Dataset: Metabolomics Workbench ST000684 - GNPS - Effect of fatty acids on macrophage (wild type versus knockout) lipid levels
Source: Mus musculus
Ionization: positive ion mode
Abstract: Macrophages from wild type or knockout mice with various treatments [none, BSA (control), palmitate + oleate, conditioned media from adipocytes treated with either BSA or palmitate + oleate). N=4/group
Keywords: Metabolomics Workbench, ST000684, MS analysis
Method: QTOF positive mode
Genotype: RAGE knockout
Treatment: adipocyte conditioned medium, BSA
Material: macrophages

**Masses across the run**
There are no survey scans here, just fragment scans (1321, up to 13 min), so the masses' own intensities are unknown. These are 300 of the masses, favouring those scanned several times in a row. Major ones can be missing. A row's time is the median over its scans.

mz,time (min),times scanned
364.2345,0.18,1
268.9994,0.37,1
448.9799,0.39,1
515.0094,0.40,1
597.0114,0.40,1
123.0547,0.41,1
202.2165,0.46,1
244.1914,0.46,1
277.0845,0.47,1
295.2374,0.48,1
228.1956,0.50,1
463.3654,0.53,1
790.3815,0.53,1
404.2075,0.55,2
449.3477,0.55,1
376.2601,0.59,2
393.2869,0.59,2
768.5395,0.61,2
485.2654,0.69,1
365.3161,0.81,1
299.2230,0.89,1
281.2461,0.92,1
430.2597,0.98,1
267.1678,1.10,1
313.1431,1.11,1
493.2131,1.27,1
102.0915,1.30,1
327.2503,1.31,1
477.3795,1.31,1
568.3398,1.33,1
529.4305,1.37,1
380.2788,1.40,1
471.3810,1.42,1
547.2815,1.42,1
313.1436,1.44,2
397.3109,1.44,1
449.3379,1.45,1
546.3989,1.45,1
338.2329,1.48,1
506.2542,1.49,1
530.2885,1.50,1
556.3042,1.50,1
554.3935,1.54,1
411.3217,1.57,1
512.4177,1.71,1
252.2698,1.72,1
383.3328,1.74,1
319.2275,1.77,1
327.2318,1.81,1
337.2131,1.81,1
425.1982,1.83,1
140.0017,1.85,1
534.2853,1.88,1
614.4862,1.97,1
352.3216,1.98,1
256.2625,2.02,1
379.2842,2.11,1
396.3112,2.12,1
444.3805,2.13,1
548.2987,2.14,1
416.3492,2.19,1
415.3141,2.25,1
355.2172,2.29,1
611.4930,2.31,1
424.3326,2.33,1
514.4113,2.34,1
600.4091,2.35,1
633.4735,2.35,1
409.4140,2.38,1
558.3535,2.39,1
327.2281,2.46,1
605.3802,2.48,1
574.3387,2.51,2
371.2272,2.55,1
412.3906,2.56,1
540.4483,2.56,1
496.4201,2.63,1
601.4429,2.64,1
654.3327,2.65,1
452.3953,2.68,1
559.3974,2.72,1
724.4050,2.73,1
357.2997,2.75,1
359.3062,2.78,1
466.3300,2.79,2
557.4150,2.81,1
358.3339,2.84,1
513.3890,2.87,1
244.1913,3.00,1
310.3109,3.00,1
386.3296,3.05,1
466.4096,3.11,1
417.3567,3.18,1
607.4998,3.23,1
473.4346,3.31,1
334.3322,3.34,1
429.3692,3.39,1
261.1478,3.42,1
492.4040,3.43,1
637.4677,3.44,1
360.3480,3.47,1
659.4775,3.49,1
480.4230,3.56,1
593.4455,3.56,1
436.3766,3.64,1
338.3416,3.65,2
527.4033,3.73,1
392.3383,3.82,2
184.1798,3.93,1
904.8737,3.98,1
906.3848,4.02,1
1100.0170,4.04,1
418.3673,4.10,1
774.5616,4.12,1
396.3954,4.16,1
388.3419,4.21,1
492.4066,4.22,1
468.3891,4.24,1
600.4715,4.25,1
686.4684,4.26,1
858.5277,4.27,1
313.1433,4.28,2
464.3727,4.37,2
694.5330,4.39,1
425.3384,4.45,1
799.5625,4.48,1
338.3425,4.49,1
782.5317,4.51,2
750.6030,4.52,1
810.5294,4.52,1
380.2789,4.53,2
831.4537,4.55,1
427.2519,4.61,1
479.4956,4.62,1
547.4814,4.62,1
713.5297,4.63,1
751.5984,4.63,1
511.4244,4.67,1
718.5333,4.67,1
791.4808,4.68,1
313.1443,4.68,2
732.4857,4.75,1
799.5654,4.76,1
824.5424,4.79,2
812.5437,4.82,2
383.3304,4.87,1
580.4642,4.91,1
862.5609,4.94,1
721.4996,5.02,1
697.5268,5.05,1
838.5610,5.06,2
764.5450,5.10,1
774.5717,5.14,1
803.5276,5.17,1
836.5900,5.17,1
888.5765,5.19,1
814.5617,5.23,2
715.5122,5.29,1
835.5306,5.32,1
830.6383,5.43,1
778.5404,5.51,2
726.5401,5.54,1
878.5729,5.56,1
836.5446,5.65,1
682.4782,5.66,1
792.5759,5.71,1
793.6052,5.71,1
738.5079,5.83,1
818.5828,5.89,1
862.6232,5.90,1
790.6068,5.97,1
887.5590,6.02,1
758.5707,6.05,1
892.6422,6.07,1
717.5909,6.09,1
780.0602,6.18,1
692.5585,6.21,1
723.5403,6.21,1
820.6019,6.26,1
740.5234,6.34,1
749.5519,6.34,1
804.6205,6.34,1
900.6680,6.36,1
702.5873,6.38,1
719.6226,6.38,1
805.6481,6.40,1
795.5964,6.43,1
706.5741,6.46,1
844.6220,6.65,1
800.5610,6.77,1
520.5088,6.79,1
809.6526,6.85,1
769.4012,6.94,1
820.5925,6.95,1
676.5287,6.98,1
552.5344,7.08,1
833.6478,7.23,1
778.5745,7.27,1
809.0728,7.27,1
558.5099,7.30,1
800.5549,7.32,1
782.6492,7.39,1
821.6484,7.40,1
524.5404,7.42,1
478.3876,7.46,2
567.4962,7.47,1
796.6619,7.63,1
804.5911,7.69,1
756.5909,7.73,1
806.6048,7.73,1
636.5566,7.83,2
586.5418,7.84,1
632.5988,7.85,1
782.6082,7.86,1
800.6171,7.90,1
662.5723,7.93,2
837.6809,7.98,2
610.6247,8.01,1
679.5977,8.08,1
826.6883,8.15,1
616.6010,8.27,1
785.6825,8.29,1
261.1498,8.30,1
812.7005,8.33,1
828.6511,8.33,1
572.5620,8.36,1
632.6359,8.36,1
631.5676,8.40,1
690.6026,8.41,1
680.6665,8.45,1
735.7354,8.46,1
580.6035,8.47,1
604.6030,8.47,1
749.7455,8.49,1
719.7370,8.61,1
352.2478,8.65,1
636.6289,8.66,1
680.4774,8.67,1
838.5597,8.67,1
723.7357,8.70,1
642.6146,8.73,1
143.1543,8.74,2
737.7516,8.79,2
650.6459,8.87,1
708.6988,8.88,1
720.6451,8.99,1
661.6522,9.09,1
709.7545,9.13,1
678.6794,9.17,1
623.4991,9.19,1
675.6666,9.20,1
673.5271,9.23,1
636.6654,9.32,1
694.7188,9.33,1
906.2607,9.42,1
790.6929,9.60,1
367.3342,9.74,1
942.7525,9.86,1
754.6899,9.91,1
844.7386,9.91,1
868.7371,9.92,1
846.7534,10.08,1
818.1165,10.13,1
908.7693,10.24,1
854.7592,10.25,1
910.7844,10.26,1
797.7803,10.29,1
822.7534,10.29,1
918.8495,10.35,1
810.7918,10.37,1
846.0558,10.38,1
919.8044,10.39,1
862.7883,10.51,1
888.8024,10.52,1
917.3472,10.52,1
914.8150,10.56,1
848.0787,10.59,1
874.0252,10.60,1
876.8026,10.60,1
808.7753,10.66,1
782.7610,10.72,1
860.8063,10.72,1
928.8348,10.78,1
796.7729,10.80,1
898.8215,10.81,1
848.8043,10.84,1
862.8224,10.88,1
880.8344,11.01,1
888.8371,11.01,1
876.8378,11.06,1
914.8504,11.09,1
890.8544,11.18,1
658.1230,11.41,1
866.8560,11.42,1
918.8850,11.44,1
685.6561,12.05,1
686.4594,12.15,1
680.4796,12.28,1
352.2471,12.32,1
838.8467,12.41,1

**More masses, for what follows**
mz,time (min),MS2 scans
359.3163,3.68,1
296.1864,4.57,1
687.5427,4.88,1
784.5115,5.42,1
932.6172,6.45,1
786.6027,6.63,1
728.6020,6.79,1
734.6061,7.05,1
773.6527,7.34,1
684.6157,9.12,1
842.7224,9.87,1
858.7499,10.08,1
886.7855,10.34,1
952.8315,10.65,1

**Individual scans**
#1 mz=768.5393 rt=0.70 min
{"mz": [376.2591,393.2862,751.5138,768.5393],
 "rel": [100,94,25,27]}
Tentatively CC(C)(C)C(=O)Nc1cc(NC(=O)C(C)(C)C)cc(NC(=O)C(C)(C)C)c1 (C21H33N3O3, [2M+NH4]+). Estimated probability 0.64. Class: Benzene and substituted derivatives. Another ion of the same compound would help confirm this.
Peak assignments: 768.5393 = C42H70N7O6+ (precursor); 751.5138 = C42H67N6O6+ loss of NH3; 393.2862 = C21H37N4O3+; 376.2591 = C21H34N3O3+

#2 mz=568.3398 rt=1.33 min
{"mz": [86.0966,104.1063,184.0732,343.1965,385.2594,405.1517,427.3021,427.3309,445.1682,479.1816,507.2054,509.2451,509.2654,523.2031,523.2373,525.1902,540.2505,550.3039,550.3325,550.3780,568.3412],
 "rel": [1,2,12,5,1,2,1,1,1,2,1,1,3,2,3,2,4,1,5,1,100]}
Probably LPC 22:6, C30H50NO7P, as [M+H]+. Estimated probability 0.73.
Peak assignments: 568.3412 = C30H51NO7P+ (precursor); 550.3325 = C30H49NO6P+ loss of H2O; 509.2654 = C27H42O7P+ loss of C3H9N; 427.3309 = C25H48O3P+; 184.0732 = C5H15NO4P+; 104.1063 = C5H14NO+; 86.0966 = C5H12N+

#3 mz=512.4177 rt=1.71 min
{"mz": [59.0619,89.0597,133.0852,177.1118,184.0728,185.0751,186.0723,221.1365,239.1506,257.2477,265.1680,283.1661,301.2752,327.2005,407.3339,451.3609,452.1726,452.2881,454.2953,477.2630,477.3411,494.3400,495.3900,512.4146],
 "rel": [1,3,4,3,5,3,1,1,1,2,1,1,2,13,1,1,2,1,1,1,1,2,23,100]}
[M+NH4]+ of C26H54O8; a weak lead is Dodecylheptaglycol, CCCCCCCCCCCCOCCOCCOCCOCCOCCOCCOCCO or something close to it. Estimated probability 0.64. Class: Organooxygen compounds.
Peak assignments: 512.4146 = C26H58NO8+ (precursor); 495.3900 = C26H55O8+ loss of NH3; 407.3339 = C22H47O6+; 327.2005 = C14H31O8+; 257.2477 = C16H33O2+; 177.1118 = C8H17O4+; 133.0852 = C6H13O3+; 89.0597 = C4H9O2+

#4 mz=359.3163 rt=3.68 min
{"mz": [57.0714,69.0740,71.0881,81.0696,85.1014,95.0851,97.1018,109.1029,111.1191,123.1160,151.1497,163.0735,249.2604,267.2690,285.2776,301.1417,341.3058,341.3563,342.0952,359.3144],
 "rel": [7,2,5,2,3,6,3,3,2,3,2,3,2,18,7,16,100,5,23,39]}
Probably MG 18:0, C21H42O4, as [M+H]+. Estimated probability 0.74.
Peak assignments: 359.3144 = C21H43O4+ (precursor); 341.3058 = C21H41O3+ loss of H2O; 285.2776 = C18H37O2+ loss of C3H6O2; 267.2690 = C18H35O+ loss of C3H8O3; 95.0851 = C7H11+

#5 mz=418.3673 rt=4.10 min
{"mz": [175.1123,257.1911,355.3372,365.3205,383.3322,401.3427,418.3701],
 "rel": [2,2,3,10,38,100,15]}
Tentatively 7-Oxocholesterol, CC(C)CCCC(C)C1CCC2C3C(=O)C=C4CC(O)CCC4(C)C3CCC12C (C27H44O2, [M+NH4]+). Estimated probability 0.53. Class: Steroids and steroid derivatives.
Peak assignments: 418.3701 = C27H48NO2+ (precursor); 401.3427 = C27H45O2+ loss of NH3; 383.3322 = C27H43O+ loss of H2O + NH3; 365.3205 = C27H41+ loss of 2 H2O + NH3
Ranked candidates for C27H44O2 [M+NH4]+: 7-Oxocholesterol, CC(C)CCCC(C)C1CCC2C3C(=O)C=C4CC(O)CCC4(C)C3CCC12C (53%); CC(C)CCCC(C)C1CCC2C3CC(O)C4=CC(=O)CCC4(C)C3CCC12C (11%); CC(C)CCCC(C)C1CCC2C3CCC45OC4C(=O)CCC5(C)C3CCC12C (6%); CC(C)CCCC(C)C1CCC2C3CC(O)=C4CC5OC5CC4(C)C3CCC12C (3%); not listed (27%)

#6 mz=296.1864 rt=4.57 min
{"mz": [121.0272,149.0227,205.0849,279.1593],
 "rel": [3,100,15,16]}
Likely Dibutyl phthalate, CCCCOC(=O)c1ccccc1C(=O)OCCCC or a close isomer (C16H22O4, [M+NH4]+). Estimated probability 0.90. Class: Benzene and substituted derivatives.
Peak assignments: 279.1593 = C16H23O4+ loss of NH3; 149.0227 = C8H5O3+
Ranked candidates for C16H22O4 [M+NH4]+: Dibutyl phthalate, CCCCOC(=O)c1ccccc1C(=O)OCCCC (45%); Diisobutyl phthalate, CC(C)COC(=O)c1ccccc1C(=O)OCC(C)C (3%); not listed (52%)

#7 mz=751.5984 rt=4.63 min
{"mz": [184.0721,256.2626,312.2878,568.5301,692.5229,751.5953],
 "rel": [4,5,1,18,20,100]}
Tentatively the lipid SM 35:0;O4 (C40H83N2O8P, [M+H]+). Estimated probability 0.57.
Peak assignments: 751.5953 = C40H84N2O8P+ (precursor); 692.5229 = C37H75NO8P+ loss of C3H9N; 568.5301 = C35H70NO4+; 256.2626 = C16H34NO+; 184.0721 = C5H15NO4P+

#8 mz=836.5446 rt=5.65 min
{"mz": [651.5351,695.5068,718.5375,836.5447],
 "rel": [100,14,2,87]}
PS 40:6, C46H78NO10P, [M+H]+; phosphatidylserine by its class-specific fragments.

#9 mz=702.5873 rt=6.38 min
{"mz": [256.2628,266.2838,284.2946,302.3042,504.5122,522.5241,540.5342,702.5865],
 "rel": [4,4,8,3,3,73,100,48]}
Tentative: HexCer 34:0;O2 (C40H79NO8, [M+H]+). Sum composition; the individual chains are not resolved. (hexosylceramide).
Peak assignments: 702.5865 = C40H80NO8+ (precursor); 540.5342 = C34H70NO3+; 522.5241 = C34H68NO2+; 504.5122 = C34H66NO+; 284.2946 = C18H38NO+; 266.2838 = C18H36N+; 256.2628 = C16H34NO+

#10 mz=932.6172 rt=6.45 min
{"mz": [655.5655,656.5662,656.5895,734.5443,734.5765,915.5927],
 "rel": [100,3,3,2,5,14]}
Level 3: PI 40:4 | C49H87O13P | [M+NH4]+.
Peak assignments: 915.5927 = C49H88O13P+ loss of NH3; 655.5655 = C43H75O4+

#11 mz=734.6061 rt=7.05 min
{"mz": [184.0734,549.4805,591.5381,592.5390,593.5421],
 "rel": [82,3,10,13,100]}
ether phosphatidylcholine; PC O-33:0; C41H84NO7P; [M+H]+. Sum composition; the individual chains are not resolved.
Peak assignments: 592.5390 = C34H75NO4P+; 591.5381 = C38H71O4+; 184.0734 = C5H15NO4P+

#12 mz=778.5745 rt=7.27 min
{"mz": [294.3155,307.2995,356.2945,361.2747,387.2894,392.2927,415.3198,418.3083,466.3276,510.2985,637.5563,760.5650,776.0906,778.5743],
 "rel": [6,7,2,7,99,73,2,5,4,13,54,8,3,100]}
Tentatively the lipid PE O-40:6 (C45H80NO7P, [M+H]+). Estimated probability 0.55.
Peak assignments: 778.5743 = C45H81NO7P+ (precursor); 760.5650 = C45H79NO6P+ loss of H2O; 637.5563 = C43H73O3+; 510.2985 = C27H45NO6P+; 387.2894 = C25H39O3+; 361.2747 = C23H37O3+; 307.2995 = C21H39O+; 294.3155 = C20H40N+

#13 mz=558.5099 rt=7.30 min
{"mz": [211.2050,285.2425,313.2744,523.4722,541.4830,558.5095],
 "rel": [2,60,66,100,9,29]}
Level 3: DG 14:0_16:0 | C33H64O5 | [M+NH4]+. Branching and the place of the chain on the backbone are not determined.
Peak assignments: 558.5095 = C33H68NO5+ (precursor); 541.4830 = C33H65O5+ loss of NH3; 523.4722 = C33H63O4+ loss of H2O + NH3; 313.2744 = C19H37O3+; 285.2425 = C17H33O3+

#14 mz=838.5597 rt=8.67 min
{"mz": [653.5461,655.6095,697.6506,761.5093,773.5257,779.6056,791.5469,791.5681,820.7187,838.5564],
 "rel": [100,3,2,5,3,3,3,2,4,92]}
phosphatidylserine; PS 40:5; C46H80NO10P; [M+H]+.
Peak assignments: 838.5564 = C46H81NO10P+ (precursor); 761.5093 = C44H74O8P+ loss of C2H7NO2

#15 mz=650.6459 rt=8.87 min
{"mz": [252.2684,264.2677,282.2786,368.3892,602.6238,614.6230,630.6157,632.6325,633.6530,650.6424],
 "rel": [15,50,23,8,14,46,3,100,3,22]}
ceramide; Cer 18:1;O2/24:0; C42H83NO3; [M+H]+. Double-bond positions are not determined.
Peak assignments: 650.6424 = C42H84NO3+ (precursor); 632.6325 = C42H82NO2+ loss of H2O; 614.6230 = C42H80NO+ loss of 2 H2O; 602.6238 = C41H80NO+ loss of CH4O2; 368.3892 = C24H50NO+; 282.2786 = C18H36NO+; 264.2677 = C18H34N+; 252.2684 = C17H34N+

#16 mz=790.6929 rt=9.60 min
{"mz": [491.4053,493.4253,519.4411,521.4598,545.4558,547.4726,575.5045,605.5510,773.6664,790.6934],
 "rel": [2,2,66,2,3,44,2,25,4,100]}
[M+NH4]+ of TG 46:3, C49H88O6 (rule-based lipid annotation).
Peak assignments: 790.6934 = C49H92NO6+ (precursor); 773.6664 = C49H89O6+ loss of NH3; 605.5510 = C39H73O4+; 547.4726 = C35H63O4+; 519.4411 = C33H59O4+

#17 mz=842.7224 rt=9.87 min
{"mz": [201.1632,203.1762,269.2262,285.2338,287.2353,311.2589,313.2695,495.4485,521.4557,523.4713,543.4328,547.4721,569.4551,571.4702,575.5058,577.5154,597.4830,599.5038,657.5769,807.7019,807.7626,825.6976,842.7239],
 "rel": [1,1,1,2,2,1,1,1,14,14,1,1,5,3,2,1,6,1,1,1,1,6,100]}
triacylglycerol; TG 50:5; C53H92O6; [M+NH4]+. Sum composition; the individual chains are not resolved.
Peak assignments: 842.7239 = C53H96NO6+ (precursor); 825.6976 = C53H93O6+ loss of NH3; 657.5769 = C43H77O4+; 599.5038 = C39H67O4+; 575.5058 = C37H67O4+; 571.4702 = C37H63O4+; 569.4551 = C37H61O4+; 547.4721 = C35H63O4+; 523.4713 = C33H63O4+; 521.4557 = C33H61O4+; 311.2589 = C19H35O3+; 287.2353 = C20H31O+; 269.2262 = C20H29+; 201.1632 = C15H21+

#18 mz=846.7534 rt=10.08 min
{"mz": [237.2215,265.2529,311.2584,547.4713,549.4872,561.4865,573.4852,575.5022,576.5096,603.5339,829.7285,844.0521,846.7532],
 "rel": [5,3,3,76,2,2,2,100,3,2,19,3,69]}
[M+NH4]+ of TG 50:3, C53H96O6 (rule-based lipid annotation).
Peak assignments: 846.7532 = C53H100NO6+ (precursor); 829.7285 = C53H97O6+ loss of NH3; 575.5022 = C37H67O4+; 547.4713 = C35H63O4+; 237.2215 = C16H29O+

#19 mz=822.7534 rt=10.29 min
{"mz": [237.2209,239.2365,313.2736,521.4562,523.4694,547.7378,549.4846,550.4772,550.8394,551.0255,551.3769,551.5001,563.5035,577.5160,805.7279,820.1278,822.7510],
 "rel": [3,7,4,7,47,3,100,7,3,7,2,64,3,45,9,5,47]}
triacylglycerol; TG 48:1; C51H96O6; [M+NH4]+. Only the total of carbons and double bonds is known.
Peak assignments: 822.7510 = C51H100NO6+ (precursor); 805.7279 = C51H97O6+ loss of NH3; 577.5160 = C37H69O4+; 551.5001 = C35H67O4+; 549.4846 = C35H65O4+; 523.4694 = C33H63O4+; 521.4562 = C33H61O4+; 313.2736 = C19H37O3+; 239.2365 = C16H31O+

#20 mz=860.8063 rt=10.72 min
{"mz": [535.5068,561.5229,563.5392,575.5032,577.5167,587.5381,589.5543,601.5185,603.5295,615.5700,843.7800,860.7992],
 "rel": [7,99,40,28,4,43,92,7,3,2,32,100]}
Tentative: TG O-52:3 (C55H102O5, [M+NH4]+). Only the total of carbons and double bonds is known. (ether triacylglycerol).
Peak assignments: 860.7992 = C55H106NO5+ (precursor); 843.7800 = C55H103O5+ loss of NH3; 589.5543 = C39H73O3+; 563.5392 = C37H71O3+; 561.5229 = C37H69O3+; 535.5068 = C35H67O3+

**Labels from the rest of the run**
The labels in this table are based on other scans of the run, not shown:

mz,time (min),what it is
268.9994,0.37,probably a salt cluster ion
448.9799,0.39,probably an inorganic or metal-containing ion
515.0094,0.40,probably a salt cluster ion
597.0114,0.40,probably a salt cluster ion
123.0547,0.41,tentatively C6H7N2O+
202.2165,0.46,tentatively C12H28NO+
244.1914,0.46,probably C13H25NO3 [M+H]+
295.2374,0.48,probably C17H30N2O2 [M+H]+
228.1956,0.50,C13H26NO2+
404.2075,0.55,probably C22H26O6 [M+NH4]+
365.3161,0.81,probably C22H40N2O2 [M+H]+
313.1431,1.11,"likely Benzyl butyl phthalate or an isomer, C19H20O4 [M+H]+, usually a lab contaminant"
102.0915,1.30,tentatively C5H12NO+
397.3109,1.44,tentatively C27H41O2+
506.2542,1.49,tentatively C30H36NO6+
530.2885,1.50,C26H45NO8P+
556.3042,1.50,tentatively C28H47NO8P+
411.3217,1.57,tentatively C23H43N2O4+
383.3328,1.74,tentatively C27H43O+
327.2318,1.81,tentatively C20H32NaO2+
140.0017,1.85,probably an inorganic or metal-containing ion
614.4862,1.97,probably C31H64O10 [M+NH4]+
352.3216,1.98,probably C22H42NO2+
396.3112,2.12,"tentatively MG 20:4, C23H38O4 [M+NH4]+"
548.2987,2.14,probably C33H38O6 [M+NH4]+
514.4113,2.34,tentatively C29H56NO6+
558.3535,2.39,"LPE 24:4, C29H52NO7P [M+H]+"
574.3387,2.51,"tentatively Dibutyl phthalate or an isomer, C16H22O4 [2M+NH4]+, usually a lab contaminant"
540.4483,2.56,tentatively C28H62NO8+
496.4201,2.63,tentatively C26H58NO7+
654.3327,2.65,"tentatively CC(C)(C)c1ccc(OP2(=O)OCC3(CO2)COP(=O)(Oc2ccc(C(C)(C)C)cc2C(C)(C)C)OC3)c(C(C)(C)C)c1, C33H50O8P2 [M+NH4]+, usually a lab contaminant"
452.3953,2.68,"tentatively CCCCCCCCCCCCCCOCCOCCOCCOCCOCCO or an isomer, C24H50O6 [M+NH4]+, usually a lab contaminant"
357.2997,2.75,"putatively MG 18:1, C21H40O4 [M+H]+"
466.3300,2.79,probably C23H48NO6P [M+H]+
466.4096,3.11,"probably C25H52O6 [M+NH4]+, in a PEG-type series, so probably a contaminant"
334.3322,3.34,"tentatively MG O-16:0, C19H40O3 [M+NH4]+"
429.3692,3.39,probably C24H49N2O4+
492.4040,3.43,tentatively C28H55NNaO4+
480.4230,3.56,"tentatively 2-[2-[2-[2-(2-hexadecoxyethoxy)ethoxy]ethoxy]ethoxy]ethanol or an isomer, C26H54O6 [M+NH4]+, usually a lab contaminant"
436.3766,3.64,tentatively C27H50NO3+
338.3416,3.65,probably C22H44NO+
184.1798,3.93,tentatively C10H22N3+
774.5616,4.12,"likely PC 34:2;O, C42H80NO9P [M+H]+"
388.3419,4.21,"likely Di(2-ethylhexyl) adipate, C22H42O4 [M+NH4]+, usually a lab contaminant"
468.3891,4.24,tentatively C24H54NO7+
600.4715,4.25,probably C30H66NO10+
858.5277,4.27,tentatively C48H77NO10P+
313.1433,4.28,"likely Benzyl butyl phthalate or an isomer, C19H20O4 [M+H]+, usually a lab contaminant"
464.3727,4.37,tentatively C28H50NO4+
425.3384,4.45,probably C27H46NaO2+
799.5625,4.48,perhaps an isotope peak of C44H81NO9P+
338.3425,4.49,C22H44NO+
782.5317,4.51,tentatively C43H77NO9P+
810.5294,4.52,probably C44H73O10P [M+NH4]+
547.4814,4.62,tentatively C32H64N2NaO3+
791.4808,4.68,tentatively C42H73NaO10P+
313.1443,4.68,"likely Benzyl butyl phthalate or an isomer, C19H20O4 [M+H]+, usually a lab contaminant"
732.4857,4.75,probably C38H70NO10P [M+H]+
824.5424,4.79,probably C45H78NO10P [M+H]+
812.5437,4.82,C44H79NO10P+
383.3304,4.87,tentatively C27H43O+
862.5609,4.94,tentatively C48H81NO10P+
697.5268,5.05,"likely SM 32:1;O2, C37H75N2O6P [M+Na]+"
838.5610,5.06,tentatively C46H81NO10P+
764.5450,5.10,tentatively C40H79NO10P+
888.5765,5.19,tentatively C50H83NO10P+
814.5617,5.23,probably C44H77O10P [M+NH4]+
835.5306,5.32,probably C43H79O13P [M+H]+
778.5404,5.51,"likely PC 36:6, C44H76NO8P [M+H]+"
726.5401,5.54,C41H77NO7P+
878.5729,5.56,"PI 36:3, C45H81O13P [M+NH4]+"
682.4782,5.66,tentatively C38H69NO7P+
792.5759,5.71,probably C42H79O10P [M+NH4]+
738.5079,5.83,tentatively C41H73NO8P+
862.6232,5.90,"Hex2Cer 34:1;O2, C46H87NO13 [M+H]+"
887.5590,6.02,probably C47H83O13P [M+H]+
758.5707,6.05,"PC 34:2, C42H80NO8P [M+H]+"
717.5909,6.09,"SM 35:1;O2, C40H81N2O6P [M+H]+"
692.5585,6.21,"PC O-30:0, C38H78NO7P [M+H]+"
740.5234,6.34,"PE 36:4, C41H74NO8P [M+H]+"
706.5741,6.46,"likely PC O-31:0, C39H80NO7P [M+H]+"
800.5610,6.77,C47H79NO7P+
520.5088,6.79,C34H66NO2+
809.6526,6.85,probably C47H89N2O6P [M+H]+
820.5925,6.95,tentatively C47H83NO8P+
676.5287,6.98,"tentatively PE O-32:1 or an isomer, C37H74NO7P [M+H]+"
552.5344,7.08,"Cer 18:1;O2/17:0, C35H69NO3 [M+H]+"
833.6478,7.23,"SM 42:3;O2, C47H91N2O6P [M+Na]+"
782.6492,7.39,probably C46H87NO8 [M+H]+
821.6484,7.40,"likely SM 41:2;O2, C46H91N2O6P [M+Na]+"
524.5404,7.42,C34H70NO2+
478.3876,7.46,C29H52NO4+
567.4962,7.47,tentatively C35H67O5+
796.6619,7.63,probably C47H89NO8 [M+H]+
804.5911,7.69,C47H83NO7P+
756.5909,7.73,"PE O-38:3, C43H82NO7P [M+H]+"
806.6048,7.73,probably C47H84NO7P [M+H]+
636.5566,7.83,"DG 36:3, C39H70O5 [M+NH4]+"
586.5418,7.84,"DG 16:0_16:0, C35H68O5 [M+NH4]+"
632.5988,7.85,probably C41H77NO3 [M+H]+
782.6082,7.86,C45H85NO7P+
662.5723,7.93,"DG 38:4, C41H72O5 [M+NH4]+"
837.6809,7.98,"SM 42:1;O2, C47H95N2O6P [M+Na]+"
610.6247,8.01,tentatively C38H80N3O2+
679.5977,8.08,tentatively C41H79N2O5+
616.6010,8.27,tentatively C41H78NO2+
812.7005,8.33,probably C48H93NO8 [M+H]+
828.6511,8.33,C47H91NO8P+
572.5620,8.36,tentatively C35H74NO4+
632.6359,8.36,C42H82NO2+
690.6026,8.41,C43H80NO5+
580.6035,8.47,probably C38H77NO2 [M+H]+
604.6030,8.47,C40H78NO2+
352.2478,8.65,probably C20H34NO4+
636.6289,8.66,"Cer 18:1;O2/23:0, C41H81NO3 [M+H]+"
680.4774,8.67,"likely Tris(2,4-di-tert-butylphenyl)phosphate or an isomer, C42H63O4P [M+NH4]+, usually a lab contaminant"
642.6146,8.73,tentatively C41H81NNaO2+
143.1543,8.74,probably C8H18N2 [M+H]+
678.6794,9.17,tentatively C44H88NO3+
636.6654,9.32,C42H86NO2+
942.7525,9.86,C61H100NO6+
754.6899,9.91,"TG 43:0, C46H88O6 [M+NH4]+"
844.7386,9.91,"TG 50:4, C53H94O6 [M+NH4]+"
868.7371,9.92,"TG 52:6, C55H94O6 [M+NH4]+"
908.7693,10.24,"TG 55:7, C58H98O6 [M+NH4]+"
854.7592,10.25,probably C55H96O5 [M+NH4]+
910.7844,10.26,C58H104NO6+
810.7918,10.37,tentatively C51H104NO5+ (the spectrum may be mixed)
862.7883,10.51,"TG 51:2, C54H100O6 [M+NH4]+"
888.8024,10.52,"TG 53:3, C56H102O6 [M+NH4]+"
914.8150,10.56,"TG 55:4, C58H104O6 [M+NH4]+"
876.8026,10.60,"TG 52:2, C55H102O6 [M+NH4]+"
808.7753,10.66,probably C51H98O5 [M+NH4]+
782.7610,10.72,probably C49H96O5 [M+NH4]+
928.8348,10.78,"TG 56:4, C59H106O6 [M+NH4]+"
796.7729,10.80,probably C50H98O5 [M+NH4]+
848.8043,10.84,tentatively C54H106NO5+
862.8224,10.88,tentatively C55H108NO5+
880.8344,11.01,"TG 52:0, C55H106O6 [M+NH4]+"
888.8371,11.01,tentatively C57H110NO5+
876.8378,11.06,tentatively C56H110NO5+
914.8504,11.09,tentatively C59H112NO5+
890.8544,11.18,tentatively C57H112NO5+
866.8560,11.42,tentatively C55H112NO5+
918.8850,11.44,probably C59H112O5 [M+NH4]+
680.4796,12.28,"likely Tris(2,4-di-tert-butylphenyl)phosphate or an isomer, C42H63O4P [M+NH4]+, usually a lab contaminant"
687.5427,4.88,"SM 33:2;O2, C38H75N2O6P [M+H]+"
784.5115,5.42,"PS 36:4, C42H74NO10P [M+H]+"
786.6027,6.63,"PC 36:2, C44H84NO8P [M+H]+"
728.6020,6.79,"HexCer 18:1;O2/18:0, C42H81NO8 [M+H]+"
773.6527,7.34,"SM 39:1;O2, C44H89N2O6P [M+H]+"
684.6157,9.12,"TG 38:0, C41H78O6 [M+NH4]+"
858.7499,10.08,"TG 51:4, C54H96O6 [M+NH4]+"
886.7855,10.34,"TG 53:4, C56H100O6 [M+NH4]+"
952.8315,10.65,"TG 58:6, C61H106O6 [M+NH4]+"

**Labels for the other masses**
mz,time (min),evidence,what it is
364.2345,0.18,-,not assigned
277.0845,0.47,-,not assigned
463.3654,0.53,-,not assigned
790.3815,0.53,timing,probably [2M+NH4]+ of the molecule that gives 404.2075 (C22H26O6)
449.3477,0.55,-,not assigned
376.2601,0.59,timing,"probably [M+H]+ of the molecule that gives 768.5395 (C21H33N3O3), usually a lab contaminant"
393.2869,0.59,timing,"probably [M+NH4]+ of the molecule that gives 768.5395 (C21H33N3O3), usually a lab contaminant"
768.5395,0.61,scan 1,"tentatively CC(C)(C)C(=O)Nc1cc(NC(=O)C(C)(C)C)cc(NC(=O)C(C)(C)C)c1, C21H33N3O3 [2M+NH4]+, usually a lab contaminant"
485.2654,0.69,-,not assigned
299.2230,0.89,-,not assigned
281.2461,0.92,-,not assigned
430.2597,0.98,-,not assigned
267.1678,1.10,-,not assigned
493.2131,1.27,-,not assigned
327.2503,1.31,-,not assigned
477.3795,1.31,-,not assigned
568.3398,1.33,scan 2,"likely LPC 22:6, C30H50NO7P [M+H]+"
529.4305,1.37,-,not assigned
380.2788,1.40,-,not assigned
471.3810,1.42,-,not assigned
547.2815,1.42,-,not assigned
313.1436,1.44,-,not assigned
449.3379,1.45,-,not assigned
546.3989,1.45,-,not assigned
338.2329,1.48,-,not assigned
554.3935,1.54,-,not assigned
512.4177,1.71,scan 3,"tentatively Dodecylheptaglycol or an isomer, C26H54O8 [M+NH4]+, usually a lab contaminant"
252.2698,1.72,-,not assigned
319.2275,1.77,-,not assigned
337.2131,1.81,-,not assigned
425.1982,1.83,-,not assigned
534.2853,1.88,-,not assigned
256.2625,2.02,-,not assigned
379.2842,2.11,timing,probably [M+H]+ of the molecule that gives 396.3112 (tentatively MG 20:4)
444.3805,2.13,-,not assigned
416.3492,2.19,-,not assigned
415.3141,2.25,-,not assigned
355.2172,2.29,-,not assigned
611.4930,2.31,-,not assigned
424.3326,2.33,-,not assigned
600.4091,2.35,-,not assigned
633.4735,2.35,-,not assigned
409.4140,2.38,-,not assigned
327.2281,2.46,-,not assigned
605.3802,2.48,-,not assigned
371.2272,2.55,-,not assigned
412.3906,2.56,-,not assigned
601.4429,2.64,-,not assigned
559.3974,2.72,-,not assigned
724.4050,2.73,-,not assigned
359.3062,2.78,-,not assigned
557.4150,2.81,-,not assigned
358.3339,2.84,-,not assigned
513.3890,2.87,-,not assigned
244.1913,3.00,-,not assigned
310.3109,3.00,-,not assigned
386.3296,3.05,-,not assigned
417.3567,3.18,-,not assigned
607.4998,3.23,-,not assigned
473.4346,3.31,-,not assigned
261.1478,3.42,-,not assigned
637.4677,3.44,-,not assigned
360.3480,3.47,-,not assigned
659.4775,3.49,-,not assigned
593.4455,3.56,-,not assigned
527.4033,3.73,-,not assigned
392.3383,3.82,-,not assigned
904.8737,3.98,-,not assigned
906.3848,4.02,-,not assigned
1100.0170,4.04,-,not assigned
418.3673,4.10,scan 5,"tentatively 7-Oxocholesterol, C27H44O2 [M+NH4]+"
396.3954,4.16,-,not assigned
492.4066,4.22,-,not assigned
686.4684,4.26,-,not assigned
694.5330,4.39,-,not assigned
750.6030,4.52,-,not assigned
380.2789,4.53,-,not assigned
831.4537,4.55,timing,probably [M+K]+ of the molecule that gives 810.5294 (C44H73O10P)
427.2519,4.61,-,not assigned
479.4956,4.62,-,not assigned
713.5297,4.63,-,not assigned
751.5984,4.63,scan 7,"tentatively SM 35:0;O4, C40H83N2O8P [M+H]+"
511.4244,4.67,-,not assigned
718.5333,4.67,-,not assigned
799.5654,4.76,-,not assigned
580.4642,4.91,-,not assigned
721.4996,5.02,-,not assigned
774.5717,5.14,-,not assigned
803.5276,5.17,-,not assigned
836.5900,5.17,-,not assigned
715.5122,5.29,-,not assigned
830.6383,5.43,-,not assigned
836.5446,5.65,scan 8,"PS 40:6, C46H78NO10P [M+H]+"
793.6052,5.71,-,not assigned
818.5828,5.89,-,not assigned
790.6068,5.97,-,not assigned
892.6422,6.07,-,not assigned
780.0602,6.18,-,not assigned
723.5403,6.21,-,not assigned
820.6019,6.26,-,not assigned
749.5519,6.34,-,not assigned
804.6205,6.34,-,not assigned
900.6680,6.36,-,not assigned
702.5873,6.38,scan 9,"tentatively HexCer 34:0;O2 or an isomer, C40H79NO8 [M+H]+"
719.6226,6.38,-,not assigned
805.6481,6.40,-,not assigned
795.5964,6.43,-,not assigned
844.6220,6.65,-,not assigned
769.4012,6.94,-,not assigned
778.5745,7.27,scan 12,"tentatively PE O-40:6, C45H80NO7P [M+H]+"
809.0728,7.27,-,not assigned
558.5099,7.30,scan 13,"DG 14:0_16:0, C33H64O5 [M+NH4]+"
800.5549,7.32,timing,probably [M+Na]+ of the molecule that gives 778.5745 (tentatively PE O-40:6)
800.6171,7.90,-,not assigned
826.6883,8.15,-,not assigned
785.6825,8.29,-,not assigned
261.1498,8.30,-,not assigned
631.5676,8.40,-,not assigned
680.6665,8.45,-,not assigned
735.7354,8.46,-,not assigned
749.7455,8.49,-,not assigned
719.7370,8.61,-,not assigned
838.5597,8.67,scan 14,"PS 40:5, C46H80NO10P [M+H]+"
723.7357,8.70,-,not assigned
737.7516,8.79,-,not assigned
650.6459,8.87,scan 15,"Cer 18:1;O2/24:0, C42H83NO3 [M+H]+"
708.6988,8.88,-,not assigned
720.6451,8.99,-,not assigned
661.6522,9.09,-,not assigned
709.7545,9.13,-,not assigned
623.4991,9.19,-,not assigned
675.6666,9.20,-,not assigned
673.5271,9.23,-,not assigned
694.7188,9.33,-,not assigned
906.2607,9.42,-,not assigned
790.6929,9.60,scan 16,"TG 46:3, C49H88O6 [M+NH4]+"
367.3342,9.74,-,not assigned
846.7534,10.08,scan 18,"TG 50:3, C53H96O6 [M+NH4]+"
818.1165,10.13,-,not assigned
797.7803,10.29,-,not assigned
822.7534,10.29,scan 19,"TG 48:1, C51H96O6 [M+NH4]+"
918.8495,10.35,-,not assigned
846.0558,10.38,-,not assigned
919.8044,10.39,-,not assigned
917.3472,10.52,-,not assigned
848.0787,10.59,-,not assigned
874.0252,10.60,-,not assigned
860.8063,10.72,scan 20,"tentatively TG O-52:3 or an isomer, C55H102O5 [M+NH4]+"
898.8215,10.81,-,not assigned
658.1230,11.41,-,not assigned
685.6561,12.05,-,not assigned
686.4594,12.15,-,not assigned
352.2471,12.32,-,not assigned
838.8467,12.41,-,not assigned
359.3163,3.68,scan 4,"likely MG 18:0, C21H42O4 [M+H]+"
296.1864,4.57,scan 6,"likely Dibutyl phthalate or an isomer, C16H22O4 [M+NH4]+, usually a lab contaminant"
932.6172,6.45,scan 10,"PI 40:4, C49H87O13P [M+NH4]+"
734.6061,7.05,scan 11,"PC O-33:0, C41H84NO7P [M+H]+"
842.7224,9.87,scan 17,"TG 50:5, C53H92O6 [M+NH4]+"

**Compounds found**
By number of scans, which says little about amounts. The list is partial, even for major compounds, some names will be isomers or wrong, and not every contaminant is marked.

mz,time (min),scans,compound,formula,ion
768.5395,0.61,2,"tentatively CC(C)(C)C(=O)Nc1cc(NC(=O)C(C)(C)C)cc(NC(=O)C(C)(C)C)c1, usually a lab contaminant",C21H33N3O3,[2M+NH4]+
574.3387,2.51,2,"tentatively Dibutyl phthalate or an isomer, usually a lab contaminant",C16H22O4,[2M+NH4]+
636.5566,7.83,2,DG 36:3,C39H70O5,[M+NH4]+
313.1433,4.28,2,"likely Benzyl butyl phthalate or an isomer, usually a lab contaminant",C19H20O4,[M+H]+
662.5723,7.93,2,DG 38:4,C41H72O5,[M+NH4]+
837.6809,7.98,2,SM 42:1;O2,C47H95N2O6P,[M+Na]+
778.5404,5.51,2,likely PC 36:6,C44H76NO8P,[M+H]+
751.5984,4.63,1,tentatively SM 35:0;O4,C40H83N2O8P,[M+H]+
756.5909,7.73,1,PE O-38:3,C43H82NO7P,[M+H]+
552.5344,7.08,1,Cer 18:1;O2/17:0,C35H69NO3,[M+H]+
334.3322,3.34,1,tentatively MG O-16:0,C19H40O3,[M+NH4]+
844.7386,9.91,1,TG 50:4,C53H94O6,[M+NH4]+
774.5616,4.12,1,likely PC 34:2;O,C42H80NO9P,[M+H]+
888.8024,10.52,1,TG 53:3,C56H102O6,[M+NH4]+
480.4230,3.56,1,"tentatively 2-[2-[2-[2-(2-hexadecoxyethoxy)ethoxy]ethoxy]ethoxy]ethanol or an isomer, usually a lab contaminant",C26H54O6,[M+NH4]+
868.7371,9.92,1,TG 52:6,C55H94O6,[M+NH4]+
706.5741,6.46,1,likely PC O-31:0,C39H80NO7P,[M+H]+
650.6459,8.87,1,Cer 18:1;O2/24:0,C42H83NO3,[M+H]+
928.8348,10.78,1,TG 56:4,C59H106O6,[M+NH4]+
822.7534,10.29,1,TG 48:1,C51H96O6,[M+NH4]+
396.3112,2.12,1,tentatively MG 20:4,C23H38O4,[M+NH4]+
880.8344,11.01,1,TG 52:0,C55H106O6,[M+NH4]+
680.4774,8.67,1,"likely Tris(2,4-di-tert-butylphenyl)phosphate or an isomer, usually a lab contaminant",C42H63O4P,[M+NH4]+
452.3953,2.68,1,"tentatively CCCCCCCCCCCCCCOCCOCCOCCOCCOCCO or an isomer, usually a lab contaminant",C24H50O6,[M+NH4]+
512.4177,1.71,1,"tentatively Dodecylheptaglycol or an isomer, usually a lab contaminant",C26H54O8,[M+NH4]+
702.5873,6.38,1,tentatively HexCer 34:0;O2 or an isomer,C40H79NO8,[M+H]+
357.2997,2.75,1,putatively MG 18:1,C21H40O4,[M+H]+
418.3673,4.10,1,tentatively 7-Oxocholesterol,C27H44O2,[M+NH4]+
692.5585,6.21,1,PC O-30:0,C38H78NO7P,[M+H]+
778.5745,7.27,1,tentatively PE O-40:6,C45H80NO7P,[M+H]+
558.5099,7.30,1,DG 14:0_16:0,C33H64O5,[M+NH4]+
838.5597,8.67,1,PS 40:5,C46H80NO10P,[M+H]+
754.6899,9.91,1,TG 43:0,C46H88O6,[M+NH4]+
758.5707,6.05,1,PC 34:2,C42H80NO8P,[M+H]+
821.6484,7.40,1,likely SM 41:2;O2,C46H91N2O6P,[M+Na]+
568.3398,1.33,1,likely LPC 22:6,C30H50NO7P,[M+H]+
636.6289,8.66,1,Cer 18:1;O2/23:0,C41H81NO3,[M+H]+
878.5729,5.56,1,PI 36:3,C45H81O13P,[M+NH4]+
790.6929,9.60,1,TG 46:3,C49H88O6,[M+NH4]+
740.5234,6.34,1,PE 36:4,C41H74NO8P,[M+H]+
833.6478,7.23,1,SM 42:3;O2,C47H91N2O6P,[M+Na]+
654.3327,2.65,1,"tentatively CC(C)(C)c1ccc(OP2(=O)OCC3(CO2)COP(=O)(Oc2ccc(C(C)(C)C)cc2C(C)(C)C)OC3)c(C(C)(C)C)c1, usually a lab contaminant",C33H50O8P2,[M+NH4]+
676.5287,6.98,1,tentatively PE O-32:1 or an isomer,C37H74NO7P,[M+H]+
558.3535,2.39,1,LPE 24:4,C29H52NO7P,[M+H]+
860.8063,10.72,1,tentatively TG O-52:3 or an isomer,C55H102O5,[M+NH4]+
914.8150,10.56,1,TG 55:4,C58H104O6,[M+NH4]+
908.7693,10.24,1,TG 55:7,C58H98O6,[M+NH4]+
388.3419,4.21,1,"likely Di(2-ethylhexyl) adipate, usually a lab contaminant",C22H42O4,[M+NH4]+
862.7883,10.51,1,TG 51:2,C54H100O6,[M+NH4]+
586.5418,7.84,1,DG 16:0_16:0,C35H68O5,[M+NH4]+
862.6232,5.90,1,Hex2Cer 34:1;O2,C46H87NO13,[M+H]+
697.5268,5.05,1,likely SM 32:1;O2,C37H75N2O6P,[M+Na]+
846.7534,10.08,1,TG 50:3,C53H96O6,[M+NH4]+
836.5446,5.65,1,PS 40:6,C46H78NO10P,[M+H]+
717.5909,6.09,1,SM 35:1;O2,C40H81N2O6P,[M+H]+
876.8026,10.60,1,TG 52:2,C55H102O6,[M+NH4]+
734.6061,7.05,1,PC O-33:0,C41H84NO7P,[M+H]+
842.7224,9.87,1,TG 50:5,C53H92O6,[M+NH4]+
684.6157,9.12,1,TG 38:0,C41H78O6,[M+NH4]+
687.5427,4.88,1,SM 33:2;O2,C38H75N2O6P,[M+H]+
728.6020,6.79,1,HexCer 18:1;O2/18:0,C42H81NO8,[M+H]+
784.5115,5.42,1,PS 36:4,C42H74NO10P,[M+H]+
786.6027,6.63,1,PC 36:2,C44H84NO8P,[M+H]+
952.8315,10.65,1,TG 58:6,C61H106O6,[M+NH4]+
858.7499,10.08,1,TG 51:4,C54H96O6,[M+NH4]+
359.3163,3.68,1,likely MG 18:0,C21H42O4,[M+H]+
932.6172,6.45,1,PI 40:4,C49H87O13P,[M+NH4]+
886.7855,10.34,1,TG 53:4,C56H100O6,[M+NH4]+
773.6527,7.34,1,SM 39:1;O2,C44H89N2O6P,[M+H]+
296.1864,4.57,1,"likely Dibutyl phthalate or an isomer, usually a lab contaminant",C16H22O4,[M+NH4]+